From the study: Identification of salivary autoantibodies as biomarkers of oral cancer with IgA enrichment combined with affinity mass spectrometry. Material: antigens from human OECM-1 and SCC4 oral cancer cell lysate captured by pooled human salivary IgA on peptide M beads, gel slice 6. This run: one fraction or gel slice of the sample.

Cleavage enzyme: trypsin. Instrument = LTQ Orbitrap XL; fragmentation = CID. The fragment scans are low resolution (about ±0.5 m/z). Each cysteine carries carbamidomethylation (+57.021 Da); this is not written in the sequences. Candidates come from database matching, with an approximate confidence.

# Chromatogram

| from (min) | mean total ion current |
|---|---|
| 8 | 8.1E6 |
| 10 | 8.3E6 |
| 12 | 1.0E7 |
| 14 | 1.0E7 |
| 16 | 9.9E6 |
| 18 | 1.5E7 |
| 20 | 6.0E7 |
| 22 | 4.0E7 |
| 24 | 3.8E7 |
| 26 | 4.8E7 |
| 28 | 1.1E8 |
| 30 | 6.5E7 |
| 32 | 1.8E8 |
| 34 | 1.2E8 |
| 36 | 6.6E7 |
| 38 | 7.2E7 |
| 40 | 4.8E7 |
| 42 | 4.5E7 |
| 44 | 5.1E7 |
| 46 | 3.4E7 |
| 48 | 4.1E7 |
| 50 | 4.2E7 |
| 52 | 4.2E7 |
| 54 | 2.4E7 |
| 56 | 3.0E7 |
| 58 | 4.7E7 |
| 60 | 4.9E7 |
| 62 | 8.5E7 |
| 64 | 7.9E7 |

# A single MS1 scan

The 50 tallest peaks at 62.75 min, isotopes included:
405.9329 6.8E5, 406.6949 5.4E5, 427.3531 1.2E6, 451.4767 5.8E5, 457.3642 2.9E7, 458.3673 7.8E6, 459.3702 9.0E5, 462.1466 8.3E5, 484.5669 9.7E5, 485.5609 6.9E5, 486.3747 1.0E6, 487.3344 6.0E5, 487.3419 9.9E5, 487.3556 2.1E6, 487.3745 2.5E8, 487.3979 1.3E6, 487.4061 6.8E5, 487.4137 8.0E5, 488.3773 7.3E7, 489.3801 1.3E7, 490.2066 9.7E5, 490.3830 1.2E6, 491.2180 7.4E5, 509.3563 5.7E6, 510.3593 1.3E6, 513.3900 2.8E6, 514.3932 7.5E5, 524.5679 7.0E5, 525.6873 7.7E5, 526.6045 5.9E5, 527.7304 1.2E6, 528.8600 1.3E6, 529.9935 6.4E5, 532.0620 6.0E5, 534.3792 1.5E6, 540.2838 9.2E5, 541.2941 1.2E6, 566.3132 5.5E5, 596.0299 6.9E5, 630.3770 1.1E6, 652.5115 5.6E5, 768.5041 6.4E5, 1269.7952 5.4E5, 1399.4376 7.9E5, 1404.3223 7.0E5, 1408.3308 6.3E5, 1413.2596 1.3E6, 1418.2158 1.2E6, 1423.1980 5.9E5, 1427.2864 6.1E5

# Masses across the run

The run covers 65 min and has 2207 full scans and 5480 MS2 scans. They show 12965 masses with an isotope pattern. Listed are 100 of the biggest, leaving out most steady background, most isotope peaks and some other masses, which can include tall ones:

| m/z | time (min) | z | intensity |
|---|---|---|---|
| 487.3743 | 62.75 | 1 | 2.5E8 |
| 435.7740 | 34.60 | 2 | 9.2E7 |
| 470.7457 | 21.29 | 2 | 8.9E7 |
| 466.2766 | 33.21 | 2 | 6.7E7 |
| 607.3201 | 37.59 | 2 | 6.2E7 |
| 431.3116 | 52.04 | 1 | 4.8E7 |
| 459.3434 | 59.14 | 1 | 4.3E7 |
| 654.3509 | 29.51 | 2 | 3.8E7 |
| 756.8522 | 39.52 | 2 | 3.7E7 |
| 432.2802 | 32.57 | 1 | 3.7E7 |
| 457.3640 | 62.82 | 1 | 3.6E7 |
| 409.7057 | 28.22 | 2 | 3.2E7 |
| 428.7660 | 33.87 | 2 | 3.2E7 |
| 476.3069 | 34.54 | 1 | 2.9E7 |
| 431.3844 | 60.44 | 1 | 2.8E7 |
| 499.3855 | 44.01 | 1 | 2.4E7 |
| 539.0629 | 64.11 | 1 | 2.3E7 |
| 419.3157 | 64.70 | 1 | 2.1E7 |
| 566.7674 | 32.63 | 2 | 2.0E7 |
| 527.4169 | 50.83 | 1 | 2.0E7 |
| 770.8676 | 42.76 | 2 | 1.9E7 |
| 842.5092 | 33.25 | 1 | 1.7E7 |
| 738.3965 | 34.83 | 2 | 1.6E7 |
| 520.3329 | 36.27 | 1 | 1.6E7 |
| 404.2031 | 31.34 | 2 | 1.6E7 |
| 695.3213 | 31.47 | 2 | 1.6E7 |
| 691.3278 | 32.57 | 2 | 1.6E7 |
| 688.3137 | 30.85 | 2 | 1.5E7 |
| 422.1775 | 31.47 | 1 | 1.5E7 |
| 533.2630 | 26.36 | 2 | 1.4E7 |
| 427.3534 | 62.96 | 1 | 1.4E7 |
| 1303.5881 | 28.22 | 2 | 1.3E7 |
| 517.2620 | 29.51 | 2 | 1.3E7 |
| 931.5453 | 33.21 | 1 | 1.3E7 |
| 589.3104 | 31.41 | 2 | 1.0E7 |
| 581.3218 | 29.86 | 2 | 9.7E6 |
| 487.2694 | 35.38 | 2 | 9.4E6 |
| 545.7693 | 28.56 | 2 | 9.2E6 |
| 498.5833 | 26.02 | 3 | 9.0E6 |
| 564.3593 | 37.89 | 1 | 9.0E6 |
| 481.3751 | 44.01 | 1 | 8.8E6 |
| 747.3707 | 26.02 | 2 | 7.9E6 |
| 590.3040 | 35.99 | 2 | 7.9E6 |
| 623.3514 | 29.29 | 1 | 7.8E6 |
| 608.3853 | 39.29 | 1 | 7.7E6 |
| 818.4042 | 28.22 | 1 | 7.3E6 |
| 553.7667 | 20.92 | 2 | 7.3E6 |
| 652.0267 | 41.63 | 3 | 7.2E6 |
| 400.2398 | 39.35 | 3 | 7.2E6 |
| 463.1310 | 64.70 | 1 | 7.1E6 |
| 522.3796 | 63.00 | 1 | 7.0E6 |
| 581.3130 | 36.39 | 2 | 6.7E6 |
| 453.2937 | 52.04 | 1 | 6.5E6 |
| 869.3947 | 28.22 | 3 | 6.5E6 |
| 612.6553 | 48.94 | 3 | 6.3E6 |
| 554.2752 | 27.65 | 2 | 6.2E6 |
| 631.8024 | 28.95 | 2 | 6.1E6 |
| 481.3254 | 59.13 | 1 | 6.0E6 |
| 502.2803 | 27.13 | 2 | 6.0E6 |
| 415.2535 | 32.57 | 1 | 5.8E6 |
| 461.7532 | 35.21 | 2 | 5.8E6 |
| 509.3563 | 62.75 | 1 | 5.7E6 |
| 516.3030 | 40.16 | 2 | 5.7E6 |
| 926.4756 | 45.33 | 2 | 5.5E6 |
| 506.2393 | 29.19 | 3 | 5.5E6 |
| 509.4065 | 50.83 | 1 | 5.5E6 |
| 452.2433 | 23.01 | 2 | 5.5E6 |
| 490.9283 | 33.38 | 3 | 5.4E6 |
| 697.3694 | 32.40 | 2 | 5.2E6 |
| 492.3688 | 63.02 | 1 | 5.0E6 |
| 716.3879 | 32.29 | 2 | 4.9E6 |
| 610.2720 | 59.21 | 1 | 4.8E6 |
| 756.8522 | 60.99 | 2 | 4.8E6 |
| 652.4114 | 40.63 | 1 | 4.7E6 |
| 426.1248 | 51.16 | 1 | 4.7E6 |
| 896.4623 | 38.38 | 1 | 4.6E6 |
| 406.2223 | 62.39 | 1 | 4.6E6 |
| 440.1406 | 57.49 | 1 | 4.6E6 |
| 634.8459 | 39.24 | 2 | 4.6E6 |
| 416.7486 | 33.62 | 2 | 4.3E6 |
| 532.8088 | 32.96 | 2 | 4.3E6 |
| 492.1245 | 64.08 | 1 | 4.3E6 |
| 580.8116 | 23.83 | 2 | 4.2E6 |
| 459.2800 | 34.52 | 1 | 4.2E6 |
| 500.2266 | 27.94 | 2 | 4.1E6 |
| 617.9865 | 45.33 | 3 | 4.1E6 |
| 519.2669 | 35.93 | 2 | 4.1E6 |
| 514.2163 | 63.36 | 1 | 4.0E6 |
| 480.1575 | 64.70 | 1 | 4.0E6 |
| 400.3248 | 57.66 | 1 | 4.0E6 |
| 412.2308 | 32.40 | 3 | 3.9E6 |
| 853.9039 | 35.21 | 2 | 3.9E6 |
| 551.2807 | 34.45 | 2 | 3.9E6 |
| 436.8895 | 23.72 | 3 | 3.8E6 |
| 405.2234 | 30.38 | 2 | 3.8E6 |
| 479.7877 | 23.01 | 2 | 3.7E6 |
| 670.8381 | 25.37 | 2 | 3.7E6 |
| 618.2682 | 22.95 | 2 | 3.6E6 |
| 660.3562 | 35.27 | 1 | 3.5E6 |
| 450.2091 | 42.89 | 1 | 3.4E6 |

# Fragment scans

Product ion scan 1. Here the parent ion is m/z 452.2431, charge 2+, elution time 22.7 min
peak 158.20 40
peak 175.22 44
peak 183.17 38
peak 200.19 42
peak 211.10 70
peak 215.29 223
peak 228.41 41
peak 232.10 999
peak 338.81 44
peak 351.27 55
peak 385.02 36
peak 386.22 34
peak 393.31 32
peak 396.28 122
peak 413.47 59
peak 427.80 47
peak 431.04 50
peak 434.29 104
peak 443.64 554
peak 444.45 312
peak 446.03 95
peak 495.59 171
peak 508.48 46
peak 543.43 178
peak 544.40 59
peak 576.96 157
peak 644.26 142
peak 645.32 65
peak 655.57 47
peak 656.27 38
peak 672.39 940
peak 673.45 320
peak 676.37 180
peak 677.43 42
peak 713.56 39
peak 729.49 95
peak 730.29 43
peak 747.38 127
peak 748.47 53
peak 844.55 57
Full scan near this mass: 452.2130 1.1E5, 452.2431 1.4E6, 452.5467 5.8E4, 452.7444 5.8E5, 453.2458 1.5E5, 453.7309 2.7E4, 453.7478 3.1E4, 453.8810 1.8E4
Putative peptide: RAPAFEGR
Est. probability: 0.99
Source protein: Polymeric immunoglobulin receptor (PIGR, P01833)
Ion assignments:
m/z 158.20: y1-NH3
m/z 175.22: y1
m/z 200.19: a2
m/z 211.10: b2-NH3
m/z 232.10: y2
m/z 338.81: y6 2+
m/z 396.28: b4
m/z 443.64: p-H2O 2+
m/z 543.43: b5
m/z 544.40: b5 iso1
m/z 672.39: b6
m/z 673.45: b6 iso1
m/z 676.37: y6
m/z 677.43: y6 iso1
m/z 729.49: b7
m/z 747.38: y7
m/z 748.47: y7 iso1

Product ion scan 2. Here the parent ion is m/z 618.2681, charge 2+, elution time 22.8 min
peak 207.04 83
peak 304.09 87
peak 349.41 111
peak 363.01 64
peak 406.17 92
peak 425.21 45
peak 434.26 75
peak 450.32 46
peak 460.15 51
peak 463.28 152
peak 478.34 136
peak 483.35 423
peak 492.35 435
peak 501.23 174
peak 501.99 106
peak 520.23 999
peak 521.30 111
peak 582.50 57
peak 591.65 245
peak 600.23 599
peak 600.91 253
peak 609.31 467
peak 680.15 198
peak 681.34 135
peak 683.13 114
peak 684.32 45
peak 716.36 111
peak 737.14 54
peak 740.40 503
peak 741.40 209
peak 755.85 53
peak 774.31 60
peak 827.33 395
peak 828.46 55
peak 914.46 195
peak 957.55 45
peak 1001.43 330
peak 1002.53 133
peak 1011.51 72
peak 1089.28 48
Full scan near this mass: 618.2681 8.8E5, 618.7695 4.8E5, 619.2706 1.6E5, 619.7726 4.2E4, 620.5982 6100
Putative peptide: FSSSSGYGGGSSR
Est. probability: 0.99
Source protein: Keratin, type I cytoskeletal 9 (KRT9, P35527) (or a close relative), a common contaminant
Ion assignments:
m/z 207.04: a2
m/z 304.09: b3-H2O
m/z 406.17: y4
m/z 463.28: y5
m/z 478.34: b5-H2O
m/z 492.35: y11-H2O 2+
m/z 501.23: y11 2+
m/z 520.23: y6
m/z 521.30: y6 iso1
m/z 609.31: p-H2O 2+
m/z 716.36: b7
m/z 740.40: y8
m/z 741.40: y8 iso1
m/z 827.33: y9
m/z 828.46: y9 iso1
m/z 914.46: y10
m/z 1001.43: y11
m/z 1002.53: y11 iso1

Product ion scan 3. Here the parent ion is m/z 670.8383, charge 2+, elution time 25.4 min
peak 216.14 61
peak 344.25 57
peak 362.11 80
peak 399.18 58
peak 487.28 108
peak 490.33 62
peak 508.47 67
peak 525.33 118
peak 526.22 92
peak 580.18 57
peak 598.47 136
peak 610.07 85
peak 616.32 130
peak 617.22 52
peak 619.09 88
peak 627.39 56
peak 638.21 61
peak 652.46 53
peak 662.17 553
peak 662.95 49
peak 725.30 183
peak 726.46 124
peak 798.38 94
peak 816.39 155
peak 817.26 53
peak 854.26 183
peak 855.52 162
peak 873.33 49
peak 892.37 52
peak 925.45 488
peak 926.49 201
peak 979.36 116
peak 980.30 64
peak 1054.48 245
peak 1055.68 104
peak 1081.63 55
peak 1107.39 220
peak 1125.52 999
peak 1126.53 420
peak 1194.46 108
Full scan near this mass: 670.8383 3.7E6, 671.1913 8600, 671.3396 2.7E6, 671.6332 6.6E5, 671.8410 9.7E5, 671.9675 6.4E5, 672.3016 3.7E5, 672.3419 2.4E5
Putative peptide: SKAEAESLYQSK
Est. probability: 0.99
Source protein: Keratin, type II cytoskeletal 1 (KRT1, P04264) (or a close relative), a common contaminant
Ion assignments:
m/z 344.25: y3-H2O
m/z 362.11: y3
m/z 399.18: b4-NH3
m/z 487.28: b5
m/z 490.33: b9 2+
m/z 525.33: y4
m/z 616.32: b6
m/z 617.22: b6 iso1
m/z 627.39: y11 2+
m/z 638.21: y5
m/z 662.17: p-H2O 2+
m/z 725.30: y6
m/z 798.38: b8-H2O
m/z 816.39: b8
m/z 817.26: b8 iso1
m/z 854.26: y7
m/z 925.45: y8
m/z 926.49: y8 iso1
m/z 979.36: b9
m/z 980.30: b9 iso1
m/z 1054.48: y9
m/z 1107.39: b10
m/z 1125.52: y10
m/z 1126.53: y10 iso1
m/z 1194.46: b11

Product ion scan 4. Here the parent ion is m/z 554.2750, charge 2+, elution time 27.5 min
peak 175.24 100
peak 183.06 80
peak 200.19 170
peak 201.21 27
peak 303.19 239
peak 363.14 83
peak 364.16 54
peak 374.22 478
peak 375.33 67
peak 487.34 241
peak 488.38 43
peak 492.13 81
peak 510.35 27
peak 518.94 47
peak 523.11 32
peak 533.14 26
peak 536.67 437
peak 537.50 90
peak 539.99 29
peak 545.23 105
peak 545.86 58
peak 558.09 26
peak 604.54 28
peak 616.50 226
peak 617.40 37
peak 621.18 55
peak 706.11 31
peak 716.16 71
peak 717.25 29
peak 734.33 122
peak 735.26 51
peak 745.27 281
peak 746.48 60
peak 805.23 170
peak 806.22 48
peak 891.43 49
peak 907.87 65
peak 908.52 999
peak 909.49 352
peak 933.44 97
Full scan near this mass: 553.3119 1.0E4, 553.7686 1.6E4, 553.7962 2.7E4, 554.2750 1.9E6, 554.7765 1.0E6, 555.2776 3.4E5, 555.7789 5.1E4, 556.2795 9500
Putative peptide: AQYEEIAQR
Est. probability: 0.99
Source protein: Keratin, type II cytoskeletal 2 epidermal (KRT2, P35908) (or a close relative), a common contaminant
Ion assignments:
m/z 175.24: y1
m/z 183.06: b2-NH3
m/z 200.19: b2
m/z 303.19: y2
m/z 363.14: b3
m/z 374.22: y3
m/z 375.33: y3 iso1
m/z 487.34: y4
m/z 488.38: y4 iso1
m/z 492.13: b4
m/z 518.94: y8 2+
m/z 545.23: p-H2O 2+
m/z 616.50: y5
m/z 617.40: y5 iso1
m/z 621.18: b5
m/z 734.33: b6
m/z 735.26: b6 iso1
m/z 745.27: y6
m/z 805.23: b7
m/z 806.22: b7 iso1
m/z 891.43: y7-NH3
m/z 908.52: y7
m/z 909.49: y7 iso1
m/z 933.44: b8

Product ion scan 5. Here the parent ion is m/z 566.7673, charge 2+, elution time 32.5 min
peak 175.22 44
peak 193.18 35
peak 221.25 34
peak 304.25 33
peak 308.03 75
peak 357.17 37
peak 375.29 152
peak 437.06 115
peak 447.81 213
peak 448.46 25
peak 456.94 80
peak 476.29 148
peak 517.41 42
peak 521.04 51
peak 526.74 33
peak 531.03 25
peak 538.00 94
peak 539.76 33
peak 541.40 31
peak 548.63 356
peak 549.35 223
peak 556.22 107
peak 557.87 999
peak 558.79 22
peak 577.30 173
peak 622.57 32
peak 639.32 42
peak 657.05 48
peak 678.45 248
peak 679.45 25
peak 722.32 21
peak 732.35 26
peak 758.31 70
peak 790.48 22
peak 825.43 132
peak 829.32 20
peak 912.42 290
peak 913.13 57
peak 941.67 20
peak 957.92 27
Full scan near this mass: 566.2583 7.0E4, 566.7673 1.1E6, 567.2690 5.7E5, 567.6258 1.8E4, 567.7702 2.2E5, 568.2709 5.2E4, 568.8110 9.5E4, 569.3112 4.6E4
Putative peptide: GYSFTTTAER
Est. probability: 0.99
Source protein: Actin, cytoplasmic 2 (ACTG1, P63261) (or a close relative)
Ion assignments:
m/z 175.22: y1
m/z 193.18: a2
m/z 221.25: b2
m/z 304.25: y2
m/z 308.03: b3
m/z 357.17: y3-H2O
m/z 375.29: y3
m/z 437.06: b4-H2O
m/z 447.81: y8-H2O 2+
m/z 456.94: y8 2+
m/z 476.29: y4
m/z 556.22: b5
m/z 557.87: p-H2O 2+
m/z 577.30: y5
m/z 639.32: b6-H2O
m/z 678.45: y6
m/z 679.45: y6 iso1
m/z 758.31: b7
m/z 825.43: y7
m/z 829.32: b8
m/z 912.42: y8

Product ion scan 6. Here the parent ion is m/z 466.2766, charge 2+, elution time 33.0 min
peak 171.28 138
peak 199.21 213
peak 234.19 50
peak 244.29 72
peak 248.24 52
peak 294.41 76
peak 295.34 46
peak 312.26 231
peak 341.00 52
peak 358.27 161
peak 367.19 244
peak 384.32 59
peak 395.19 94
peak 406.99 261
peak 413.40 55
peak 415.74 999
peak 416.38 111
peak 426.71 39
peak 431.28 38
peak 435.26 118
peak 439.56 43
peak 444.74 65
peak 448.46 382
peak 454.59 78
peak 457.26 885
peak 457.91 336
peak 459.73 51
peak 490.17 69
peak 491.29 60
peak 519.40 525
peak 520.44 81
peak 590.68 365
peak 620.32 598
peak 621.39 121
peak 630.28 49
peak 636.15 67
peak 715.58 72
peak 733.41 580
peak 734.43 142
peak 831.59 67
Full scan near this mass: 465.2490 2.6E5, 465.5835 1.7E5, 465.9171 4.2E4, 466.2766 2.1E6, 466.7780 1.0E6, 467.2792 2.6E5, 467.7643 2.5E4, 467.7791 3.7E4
Putative peptide: TPLTATLSK
Est. probability: 0.99
Source protein: Immunoglobulin heavy constant alpha 1 (IGHA1, P01876)
Ion assignments:
m/z 171.28: a2
m/z 199.21: b2
m/z 234.19: y2
m/z 294.41: b3-H2O
m/z 312.26: b3
m/z 358.27: y7-H2O 2+
m/z 367.19: y7 2+
m/z 395.19: b4-H2O
m/z 406.99: y8-H2O 2+
m/z 413.40: b4
m/z 415.74: y8 2+
m/z 431.28: y4-NH3
m/z 448.46: y4
m/z 457.26: p-H2O 2+
m/z 519.40: y5
m/z 520.44: y5 iso1
m/z 620.32: y6
m/z 621.39: y6 iso1
m/z 715.58: y7-H2O
m/z 733.41: y7
m/z 734.43: y7 iso1

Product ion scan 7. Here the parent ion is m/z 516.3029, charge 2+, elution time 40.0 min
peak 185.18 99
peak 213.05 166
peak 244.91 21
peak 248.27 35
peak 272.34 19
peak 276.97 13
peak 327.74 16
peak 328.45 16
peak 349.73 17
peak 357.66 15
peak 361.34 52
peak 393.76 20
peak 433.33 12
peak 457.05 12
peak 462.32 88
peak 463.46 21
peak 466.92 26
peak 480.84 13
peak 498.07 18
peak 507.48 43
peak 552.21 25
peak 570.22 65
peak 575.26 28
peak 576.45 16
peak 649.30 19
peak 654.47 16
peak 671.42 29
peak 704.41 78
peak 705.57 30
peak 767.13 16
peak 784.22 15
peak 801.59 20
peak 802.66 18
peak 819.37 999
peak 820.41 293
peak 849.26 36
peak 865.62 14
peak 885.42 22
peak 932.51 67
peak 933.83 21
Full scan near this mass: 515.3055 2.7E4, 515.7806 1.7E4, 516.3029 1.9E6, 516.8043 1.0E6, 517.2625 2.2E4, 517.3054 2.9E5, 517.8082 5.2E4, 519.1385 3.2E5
Putative peptide: VLDELTLTK
Est. probability: 0.99
Source protein: Keratin, type I cytoskeletal 10 (KRT10, P13645) (or a close relative), a common contaminant
Ion assignments:
m/z 185.18: a2
m/z 213.05: b2
m/z 248.27: y2
m/z 361.34: y3
m/z 462.32: y4
m/z 463.46: y4 iso1
m/z 466.92: y8 2+
m/z 507.48: p-H2O 2+
m/z 552.21: b5-H2O
m/z 570.22: b5
m/z 575.26: y5
m/z 671.42: b6
m/z 704.41: y6
m/z 705.57: y6 iso1
m/z 819.37: y7
m/z 820.41: y7 iso1
m/z 885.42: b8
m/z 932.51: y8

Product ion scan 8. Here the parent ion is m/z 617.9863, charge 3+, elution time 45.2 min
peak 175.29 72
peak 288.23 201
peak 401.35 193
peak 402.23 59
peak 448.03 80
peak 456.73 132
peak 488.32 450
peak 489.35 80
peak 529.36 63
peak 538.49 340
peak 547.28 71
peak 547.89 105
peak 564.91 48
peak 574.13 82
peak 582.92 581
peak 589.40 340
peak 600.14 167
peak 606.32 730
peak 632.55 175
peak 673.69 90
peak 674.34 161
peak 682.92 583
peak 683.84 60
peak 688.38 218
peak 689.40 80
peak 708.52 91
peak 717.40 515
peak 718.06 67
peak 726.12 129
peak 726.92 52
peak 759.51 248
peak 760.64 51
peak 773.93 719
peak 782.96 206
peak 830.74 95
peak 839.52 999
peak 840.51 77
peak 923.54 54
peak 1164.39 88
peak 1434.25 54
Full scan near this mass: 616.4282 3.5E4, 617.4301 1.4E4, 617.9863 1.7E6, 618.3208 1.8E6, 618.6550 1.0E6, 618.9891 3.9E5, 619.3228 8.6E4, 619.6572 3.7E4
Putative peptide: QEPSQGTTTYAVTSILR
Est. probability: 0.90
Source protein: Immunoglobulin alpha-2 heavy chain (P0DOX2) (or a close relative)
Ion assignments:
m/z 175.29: y1
m/z 288.23: y2
m/z 401.35: y3
m/z 402.23: y3 iso1
m/z 456.73: b9-H2O 2+
m/z 488.32: y4
m/z 489.35: y4 iso1
m/z 538.49: b10-H2O 2+
m/z 547.28: b10 2+
m/z 582.92: b11 2+
m/z 589.40: y5
m/z 632.55: b12 2+
m/z 673.69: b13-H2O 2+
m/z 682.92: b13 2+
m/z 688.38: y6
m/z 689.40: y6 iso1
m/z 717.40: b14-H2O 2+
m/z 726.12: b14 2+
m/z 759.51: y7
m/z 760.64: y7 iso1
m/z 773.93: b15-H2O 2+
m/z 782.96: b15 2+
m/z 830.74: b16-H2O 2+
m/z 839.52: b16 2+

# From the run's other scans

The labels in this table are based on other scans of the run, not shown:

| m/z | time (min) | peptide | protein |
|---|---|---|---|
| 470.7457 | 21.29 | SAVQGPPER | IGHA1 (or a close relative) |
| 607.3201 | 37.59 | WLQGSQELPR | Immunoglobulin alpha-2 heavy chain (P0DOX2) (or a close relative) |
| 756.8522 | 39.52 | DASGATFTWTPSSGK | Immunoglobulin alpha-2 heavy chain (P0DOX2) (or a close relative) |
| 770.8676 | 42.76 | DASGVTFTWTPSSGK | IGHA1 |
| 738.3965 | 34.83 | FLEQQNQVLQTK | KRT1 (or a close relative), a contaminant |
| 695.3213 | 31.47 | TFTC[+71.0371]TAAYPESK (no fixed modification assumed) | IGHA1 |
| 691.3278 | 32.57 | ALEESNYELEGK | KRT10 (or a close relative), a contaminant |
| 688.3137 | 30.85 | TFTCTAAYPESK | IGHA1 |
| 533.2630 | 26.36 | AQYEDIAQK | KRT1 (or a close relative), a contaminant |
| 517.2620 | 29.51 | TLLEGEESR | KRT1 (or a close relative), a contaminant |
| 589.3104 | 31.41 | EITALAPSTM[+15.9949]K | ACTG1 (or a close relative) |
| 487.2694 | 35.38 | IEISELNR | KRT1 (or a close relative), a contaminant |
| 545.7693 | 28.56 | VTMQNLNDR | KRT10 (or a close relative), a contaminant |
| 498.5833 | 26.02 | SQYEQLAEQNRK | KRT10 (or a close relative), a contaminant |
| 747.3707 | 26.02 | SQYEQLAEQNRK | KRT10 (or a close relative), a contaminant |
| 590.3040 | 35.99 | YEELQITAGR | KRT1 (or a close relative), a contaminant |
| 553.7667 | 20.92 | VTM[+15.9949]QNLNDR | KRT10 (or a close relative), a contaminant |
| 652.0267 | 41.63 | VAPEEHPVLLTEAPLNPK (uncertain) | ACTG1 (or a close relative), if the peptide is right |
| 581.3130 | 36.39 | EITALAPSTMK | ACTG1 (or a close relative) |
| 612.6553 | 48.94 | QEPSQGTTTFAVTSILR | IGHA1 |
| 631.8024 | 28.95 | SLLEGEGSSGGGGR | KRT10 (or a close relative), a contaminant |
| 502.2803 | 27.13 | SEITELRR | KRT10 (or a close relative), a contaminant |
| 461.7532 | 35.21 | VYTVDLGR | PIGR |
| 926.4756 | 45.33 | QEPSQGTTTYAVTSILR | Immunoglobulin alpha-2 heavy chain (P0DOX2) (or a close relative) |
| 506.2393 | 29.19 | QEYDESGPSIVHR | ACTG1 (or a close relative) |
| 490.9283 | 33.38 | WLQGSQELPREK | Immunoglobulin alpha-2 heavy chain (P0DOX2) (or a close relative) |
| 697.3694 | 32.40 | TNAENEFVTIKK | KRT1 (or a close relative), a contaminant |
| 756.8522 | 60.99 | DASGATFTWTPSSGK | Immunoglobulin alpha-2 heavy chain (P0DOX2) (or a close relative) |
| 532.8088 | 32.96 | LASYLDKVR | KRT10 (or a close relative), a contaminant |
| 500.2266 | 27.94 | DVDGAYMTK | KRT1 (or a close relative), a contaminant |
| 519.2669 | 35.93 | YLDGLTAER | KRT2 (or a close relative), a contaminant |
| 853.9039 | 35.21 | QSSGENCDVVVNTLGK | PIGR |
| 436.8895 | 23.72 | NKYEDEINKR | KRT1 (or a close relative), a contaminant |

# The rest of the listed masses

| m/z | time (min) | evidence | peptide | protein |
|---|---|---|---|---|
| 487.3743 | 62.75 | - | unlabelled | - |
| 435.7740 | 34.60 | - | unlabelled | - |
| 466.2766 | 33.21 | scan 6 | TPLTATLSK | IGHA1 |
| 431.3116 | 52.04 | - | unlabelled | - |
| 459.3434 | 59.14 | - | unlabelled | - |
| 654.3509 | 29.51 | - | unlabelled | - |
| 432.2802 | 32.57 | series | likely an ethoxylated polymer, one of a series with steps of C2H4O | - |
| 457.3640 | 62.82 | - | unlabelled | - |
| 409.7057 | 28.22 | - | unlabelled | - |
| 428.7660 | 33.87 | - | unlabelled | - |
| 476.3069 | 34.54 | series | likely an ethoxylated polymer, one of a series with steps of C2H4O | - |
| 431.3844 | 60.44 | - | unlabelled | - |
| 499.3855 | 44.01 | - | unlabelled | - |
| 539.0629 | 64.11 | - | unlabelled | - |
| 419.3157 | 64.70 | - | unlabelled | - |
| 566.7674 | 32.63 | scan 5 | GYSFTTTAER | ACTG1 (or a close relative) |
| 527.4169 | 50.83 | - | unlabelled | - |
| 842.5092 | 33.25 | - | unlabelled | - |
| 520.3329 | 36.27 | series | likely an ethoxylated polymer, one of a series with steps of C2H4O | - |
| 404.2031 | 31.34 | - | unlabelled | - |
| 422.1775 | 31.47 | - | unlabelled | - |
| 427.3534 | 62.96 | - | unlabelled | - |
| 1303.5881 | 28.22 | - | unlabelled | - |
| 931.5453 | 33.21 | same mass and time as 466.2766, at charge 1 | TPLTATLSK | IGHA1 |
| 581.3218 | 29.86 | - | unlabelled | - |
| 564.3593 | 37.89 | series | likely an ethoxylated polymer, one of a series with steps of C2H4O | - |
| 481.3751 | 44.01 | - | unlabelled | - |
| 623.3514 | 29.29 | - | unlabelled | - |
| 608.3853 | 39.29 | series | likely an ethoxylated polymer, one of a series with steps of C2H4O | - |
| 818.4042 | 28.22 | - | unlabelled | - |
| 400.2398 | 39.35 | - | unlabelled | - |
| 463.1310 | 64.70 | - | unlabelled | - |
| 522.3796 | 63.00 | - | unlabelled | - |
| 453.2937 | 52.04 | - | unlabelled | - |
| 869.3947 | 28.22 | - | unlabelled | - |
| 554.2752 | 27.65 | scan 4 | AQYEEIAQR | KRT2 (or a close relative), a contaminant |
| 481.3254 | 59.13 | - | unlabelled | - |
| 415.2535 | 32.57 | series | likely an ethoxylated polymer, one of a series with steps of C2H4O | - |
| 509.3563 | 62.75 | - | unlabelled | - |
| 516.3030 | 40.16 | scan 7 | VLDELTLTK | KRT10 (or a close relative), a contaminant |
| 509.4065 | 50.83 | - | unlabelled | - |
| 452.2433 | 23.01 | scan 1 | RAPAFEGR | PIGR |
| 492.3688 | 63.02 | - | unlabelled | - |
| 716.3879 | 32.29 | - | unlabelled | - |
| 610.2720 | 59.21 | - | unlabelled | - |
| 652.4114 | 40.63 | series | likely an ethoxylated polymer, one of a series with steps of C2H4O | - |
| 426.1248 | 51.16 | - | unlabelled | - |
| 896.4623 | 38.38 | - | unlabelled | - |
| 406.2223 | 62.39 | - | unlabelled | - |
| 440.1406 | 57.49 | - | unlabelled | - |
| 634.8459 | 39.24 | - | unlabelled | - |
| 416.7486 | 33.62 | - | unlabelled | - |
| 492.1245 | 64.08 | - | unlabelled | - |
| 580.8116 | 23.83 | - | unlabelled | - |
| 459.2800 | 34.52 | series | likely an ethoxylated polymer, one of a series with steps of C2H4O | - |
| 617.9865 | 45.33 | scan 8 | QEPSQGTTTYAVTSILR | Immunoglobulin alpha-2 heavy chain (P0DOX2) (or a close relative) |
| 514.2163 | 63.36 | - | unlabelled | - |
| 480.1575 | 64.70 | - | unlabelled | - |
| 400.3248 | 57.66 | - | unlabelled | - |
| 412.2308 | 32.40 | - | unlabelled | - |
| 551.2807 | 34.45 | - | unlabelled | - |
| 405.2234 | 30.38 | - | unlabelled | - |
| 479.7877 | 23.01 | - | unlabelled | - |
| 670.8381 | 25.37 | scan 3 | SKAEAESLYQSK | KRT1 (or a close relative), a contaminant |
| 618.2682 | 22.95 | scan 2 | FSSSSGYGGGSSR | KRT9 (or a close relative), a contaminant |
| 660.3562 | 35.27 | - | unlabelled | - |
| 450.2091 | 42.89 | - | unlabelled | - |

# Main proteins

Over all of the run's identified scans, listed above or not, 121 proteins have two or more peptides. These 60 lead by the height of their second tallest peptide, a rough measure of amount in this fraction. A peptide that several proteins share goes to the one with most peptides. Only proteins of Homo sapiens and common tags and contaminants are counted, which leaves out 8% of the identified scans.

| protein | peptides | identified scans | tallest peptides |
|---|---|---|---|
| Immunoglobulin heavy constant alpha 1 (IGHA1, P01876) | 12 | 180 | 8.9E7 6.7E7 1.9E7 |
| Trypsin (P00761, Sus scrofa), a common contaminant | 11 | 78 | 1.4E8 5.6E7 3.3E6 |
| Immunoglobulin alpha-2 heavy chain (P0DOX2) | 26 | 202 | 6.2E7 3.7E7 2.0E7 |
| Actin, cytoplasmic 2 (ACTG1, P63261) | 26 | 125 | 2.0E7 1.9E7 1.0E7 |
| Keratin, type II cytoskeletal 1 (KRT1, P04264), a common contaminant | 44 | 148 | 1.6E7 1.4E7 1.3E7 |
| Keratin, type I cytoskeletal 10 (KRT10, P13645), a common contaminant | 34 | 136 | 1.6E7 9.2E6 7.9E6 |
| Polymeric immunoglobulin receptor (PIGR, P01833) | 32 | 119 | 5.8E6 5.5E6 3.9E6 |
| Keratin, type II cytoskeletal 2 epidermal (KRT2, P35908), a common contaminant | 36 | 86 | 6.2E6 4.9E6 4.1E6 |
| Elongation factor 1-alpha 1 (EEF1A1, P68104) (or a close relative) | 13 | 42 | 8.6E6 4.4E6 2.4E6 |
| Keratin, type I cytoskeletal 9 (KRT9, P35527), a common contaminant | 21 | 65 | 3.6E6 3.0E6 3.0E6 |
| Immunoglobulin gamma-1 heavy chain (P0DOX5) | 11 | 26 | 2.5E6 2.4E6 1.8E6 |
| Keratin, type I cytoskeletal 14 (KRT14, P02533), a common contaminant | 21 | 51 | 1.9E6 1.6E6 1.6E6 |
| Tubulin beta-4B chain (TUBB4B, P68371) | 18 | 74 | 1.7E6 1.5E6 1.4E6 |
| Keratin, type II cytoskeletal 5 (KRT5, P13647), a common contaminant | 20 | 48 | 1.7E6 1.5E6 1.1E6 |
| Tubulin alpha-1A chain (TUBA1A, Q71U36) (or a close relative) | 10 | 23 | 1.4E6 1.4E6 7.7E5 |
| BPI fold-containing family B member 2 (BPIFB2, Q8N4F0) | 10 | 23 | 1.9E6 1.4E6 1.2E6 |
| BPI fold-containing family B member 1 (BPIFB1, Q8TDL5) | 13 | 33 | 1.6E6 1.1E6 8.9E5 |
| Tubulin beta chain (TUBB, P07437) | 3 | 10 | 2.7E6 1.0E6 3.1E5 |
| Immunoglobulin heavy constant gamma 2 (IGHG2, P01859) (or a close relative) | 6 | 20 | 8.4E5 7.9E5 1.6E5 |
| 6-phosphogluconate dehydrogenase, decarboxylating (PGD, P52209) | 12 | 29 | 1.2E6 7.6E5 7.2E5 |
| Alpha-S2-casein (CSN1S2, P02663, Bos taurus), a common contaminant | 6 | 11 | 6.7E5 5.8E5 1.5E5 |
| Elongation factor 1-gamma (EEF1G, P26641) | 9 | 20 | 8.7E5 4.4E5 2.6E5 |
| Immunoglobulin heavy variable 4-39 (IGHV4-39, P01824) (or a close relative) | 3 | 8 | 5.2E5 4.3E5 3.3E5 |
| Eukaryotic initiation factor 4A-I (EIF4A1, P60842) | 8 | 14 | 4.3E5 3.3E5 2.9E5 |
| Alpha-enolase (ENO1, P06733) | 9 | 13 | 4.0E5 3.3E5 2.5E5 |
| Kappa-casein (CSN3, P02668, Bos taurus), a common contaminant | 2 | 8 | 8.1E5 3.2E5 |
| Pyruvate kinase PKM (PKM, P14618) | 8 | 17 | 5.0E5 3.1E5 9.9E4 |
| Immunoglobulin heavy variable 3-7 (IGHV3-7, P01780) | 3 | 8 | 5.2E5 3.0E5 1.4E5 |
| Beta-lactoglobulin (LGB, P02754, Bos taurus), a common contaminant | 6 | 11 | 4.7E5 2.7E5 2.6E5 |
| Synaptic vesicle membrane protein VAT-1 homolog (VAT1, Q99536) | 7 | 15 | 2.9E5 2.5E5 1.4E5 |
| Keratin, type I cytoskeletal 16 (KRT16, P08779), a common contaminant | 9 | 17 | 3.5E5 2.3E5 2.1E5 |
| Alpha-S1-casein (CSN1S1, P02662, Bos taurus), a common contaminant | 5 | 13 | 1.4E6 2.2E5 1.1E5 |
| ATP synthase F(1) complex subunit alpha, mitochondrial (ATP5F1A, P25705) | 6 | 12 | 2.6E5 2.0E5 1.3E5 |
| Actin-related protein 3 (ACTR3, P61158) | 7 | 11 | 2.4E5 1.9E5 1.6E5 |
| Trifunctional enzyme subunit beta, mitochondrial (HADHB, P55084) | 4 | 6 | 2.1E5 1.9E5 5.0E4 |
| Carbonic anhydrase 6 (CA6, P23280) | 3 | 5 | 6.2E5 1.9E5 7.2E4 |
| Hornerin (HRNR, Q86YZ3), a common contaminant | 5 | 11 | 2.1E5 1.8E5 6.2E4 |
| Heat shock protein HSP 90-beta (HSP90AB1, P08238) | 5 | 8 | 4.0E5 1.8E5 1.3E5 |
| Dolichyl-diphosphooligosaccharide--protein glycosyltransferase 48 kDa subunit (DDOST, P39656) | 5 | 8 | 1.9E5 1.8E5 1.5E5 |
| Plastin-2 (LCP1, P13796) | 6 | 10 | 1.8E5 1.7E5 6.1E4 |
| Proliferation-associated protein 2G4 (PA2G4, Q9UQ80) | 5 | 8 | 2.1E5 1.6E5 1.3E5 |
| Serpin H1 (SERPINH1, P50454) | 4 | 7 | 2.1E5 1.5E5 8.5E4 |
| Transketolase (TKT, P29401) | 5 | 8 | 1.5E5 1.4E5 1.3E5 |
| Immunoglobulin heavy variable 3-30-3 (IGHV3-30-3, P0DP02) (or a close relative) | 3 | 9 | 6.4E5 1.3E5 8.9E4 |
| Alpha-1-antitrypsin (SERPINA1, P01009) | 5 | 7 | 2.4E5 1.3E5 9.9E4 |
| Eukaryotic translation initiation factor 2 subunit 3B (EIF2S3B, Q2VIR3) (or a close relative) | 2 | 4 | 1.8E5 1.3E5 |
| Aspartate--tRNA ligase, cytoplasmic (DARS1, P14868) | 5 | 9 | 1.8E5 1.2E5 7.0E4 |
| RuvB-like 2 (RUVBL2, Q9Y230) | 3 | 6 | 2.1E5 1.2E5 7.3E4 |
| ATP-dependent RNA helicase DDX39A (DDX39A, O00148) (or a close relative) | 3 | 5 | 1.2E5 1.2E5 1.0E5 |
| 60 kDa heat shock protein, mitochondrial (HSPD1, P10809) | 6 | 11 | 2.7E5 1.1E5 9.8E4 |
| Keratin, type II cytoskeletal 6A (KRT6A, P02538), a common contaminant | 5 | 10 | 1.7E5 1.1E5 1.0E5 |
| Perilipin-3 (PLIN3, O60664) | 5 | 8 | 1.1E5 1.1E5 5.2E4 |
| Immunoglobulin kappa light chain (P0DOX7) (or a close relative) | 4 | 7 | 2.0E5 1.0E5 4.2E4 |
| Albumin (ALB, P02768) | 5 | 6 | 1.6E5 1.0E5 6.5E4 |
| Glutamate dehydrogenase 2, mitochondrial (GLUD2, P49448) (or a close relative) | 3 | 5 | 1.5E5 1.0E5 0 |
| Leukotriene A-4 hydrolase (LTA4H, P09960) | 6 | 11 | 1.6E5 9.5E4 9.5E4 |
| Keratin, type II cytoskeletal 8 (KRT8, P05787) | 6 | 8 | 2.4E5 9.5E4 8.7E4 |
| Isocitrate dehydrogenase [NADP] cytoplasmic (IDH1, O75874) | 2 | 3 | 1.2E5 9.2E4 |
| Elongation factor 2 (EEF2, P13639) | 3 | 4 | 1.3E5 9.1E4 8.8E4 |
| Dermcidin (DCD, P81605), a common contaminant | 2 | 3 | 3.7E5 9.1E4 |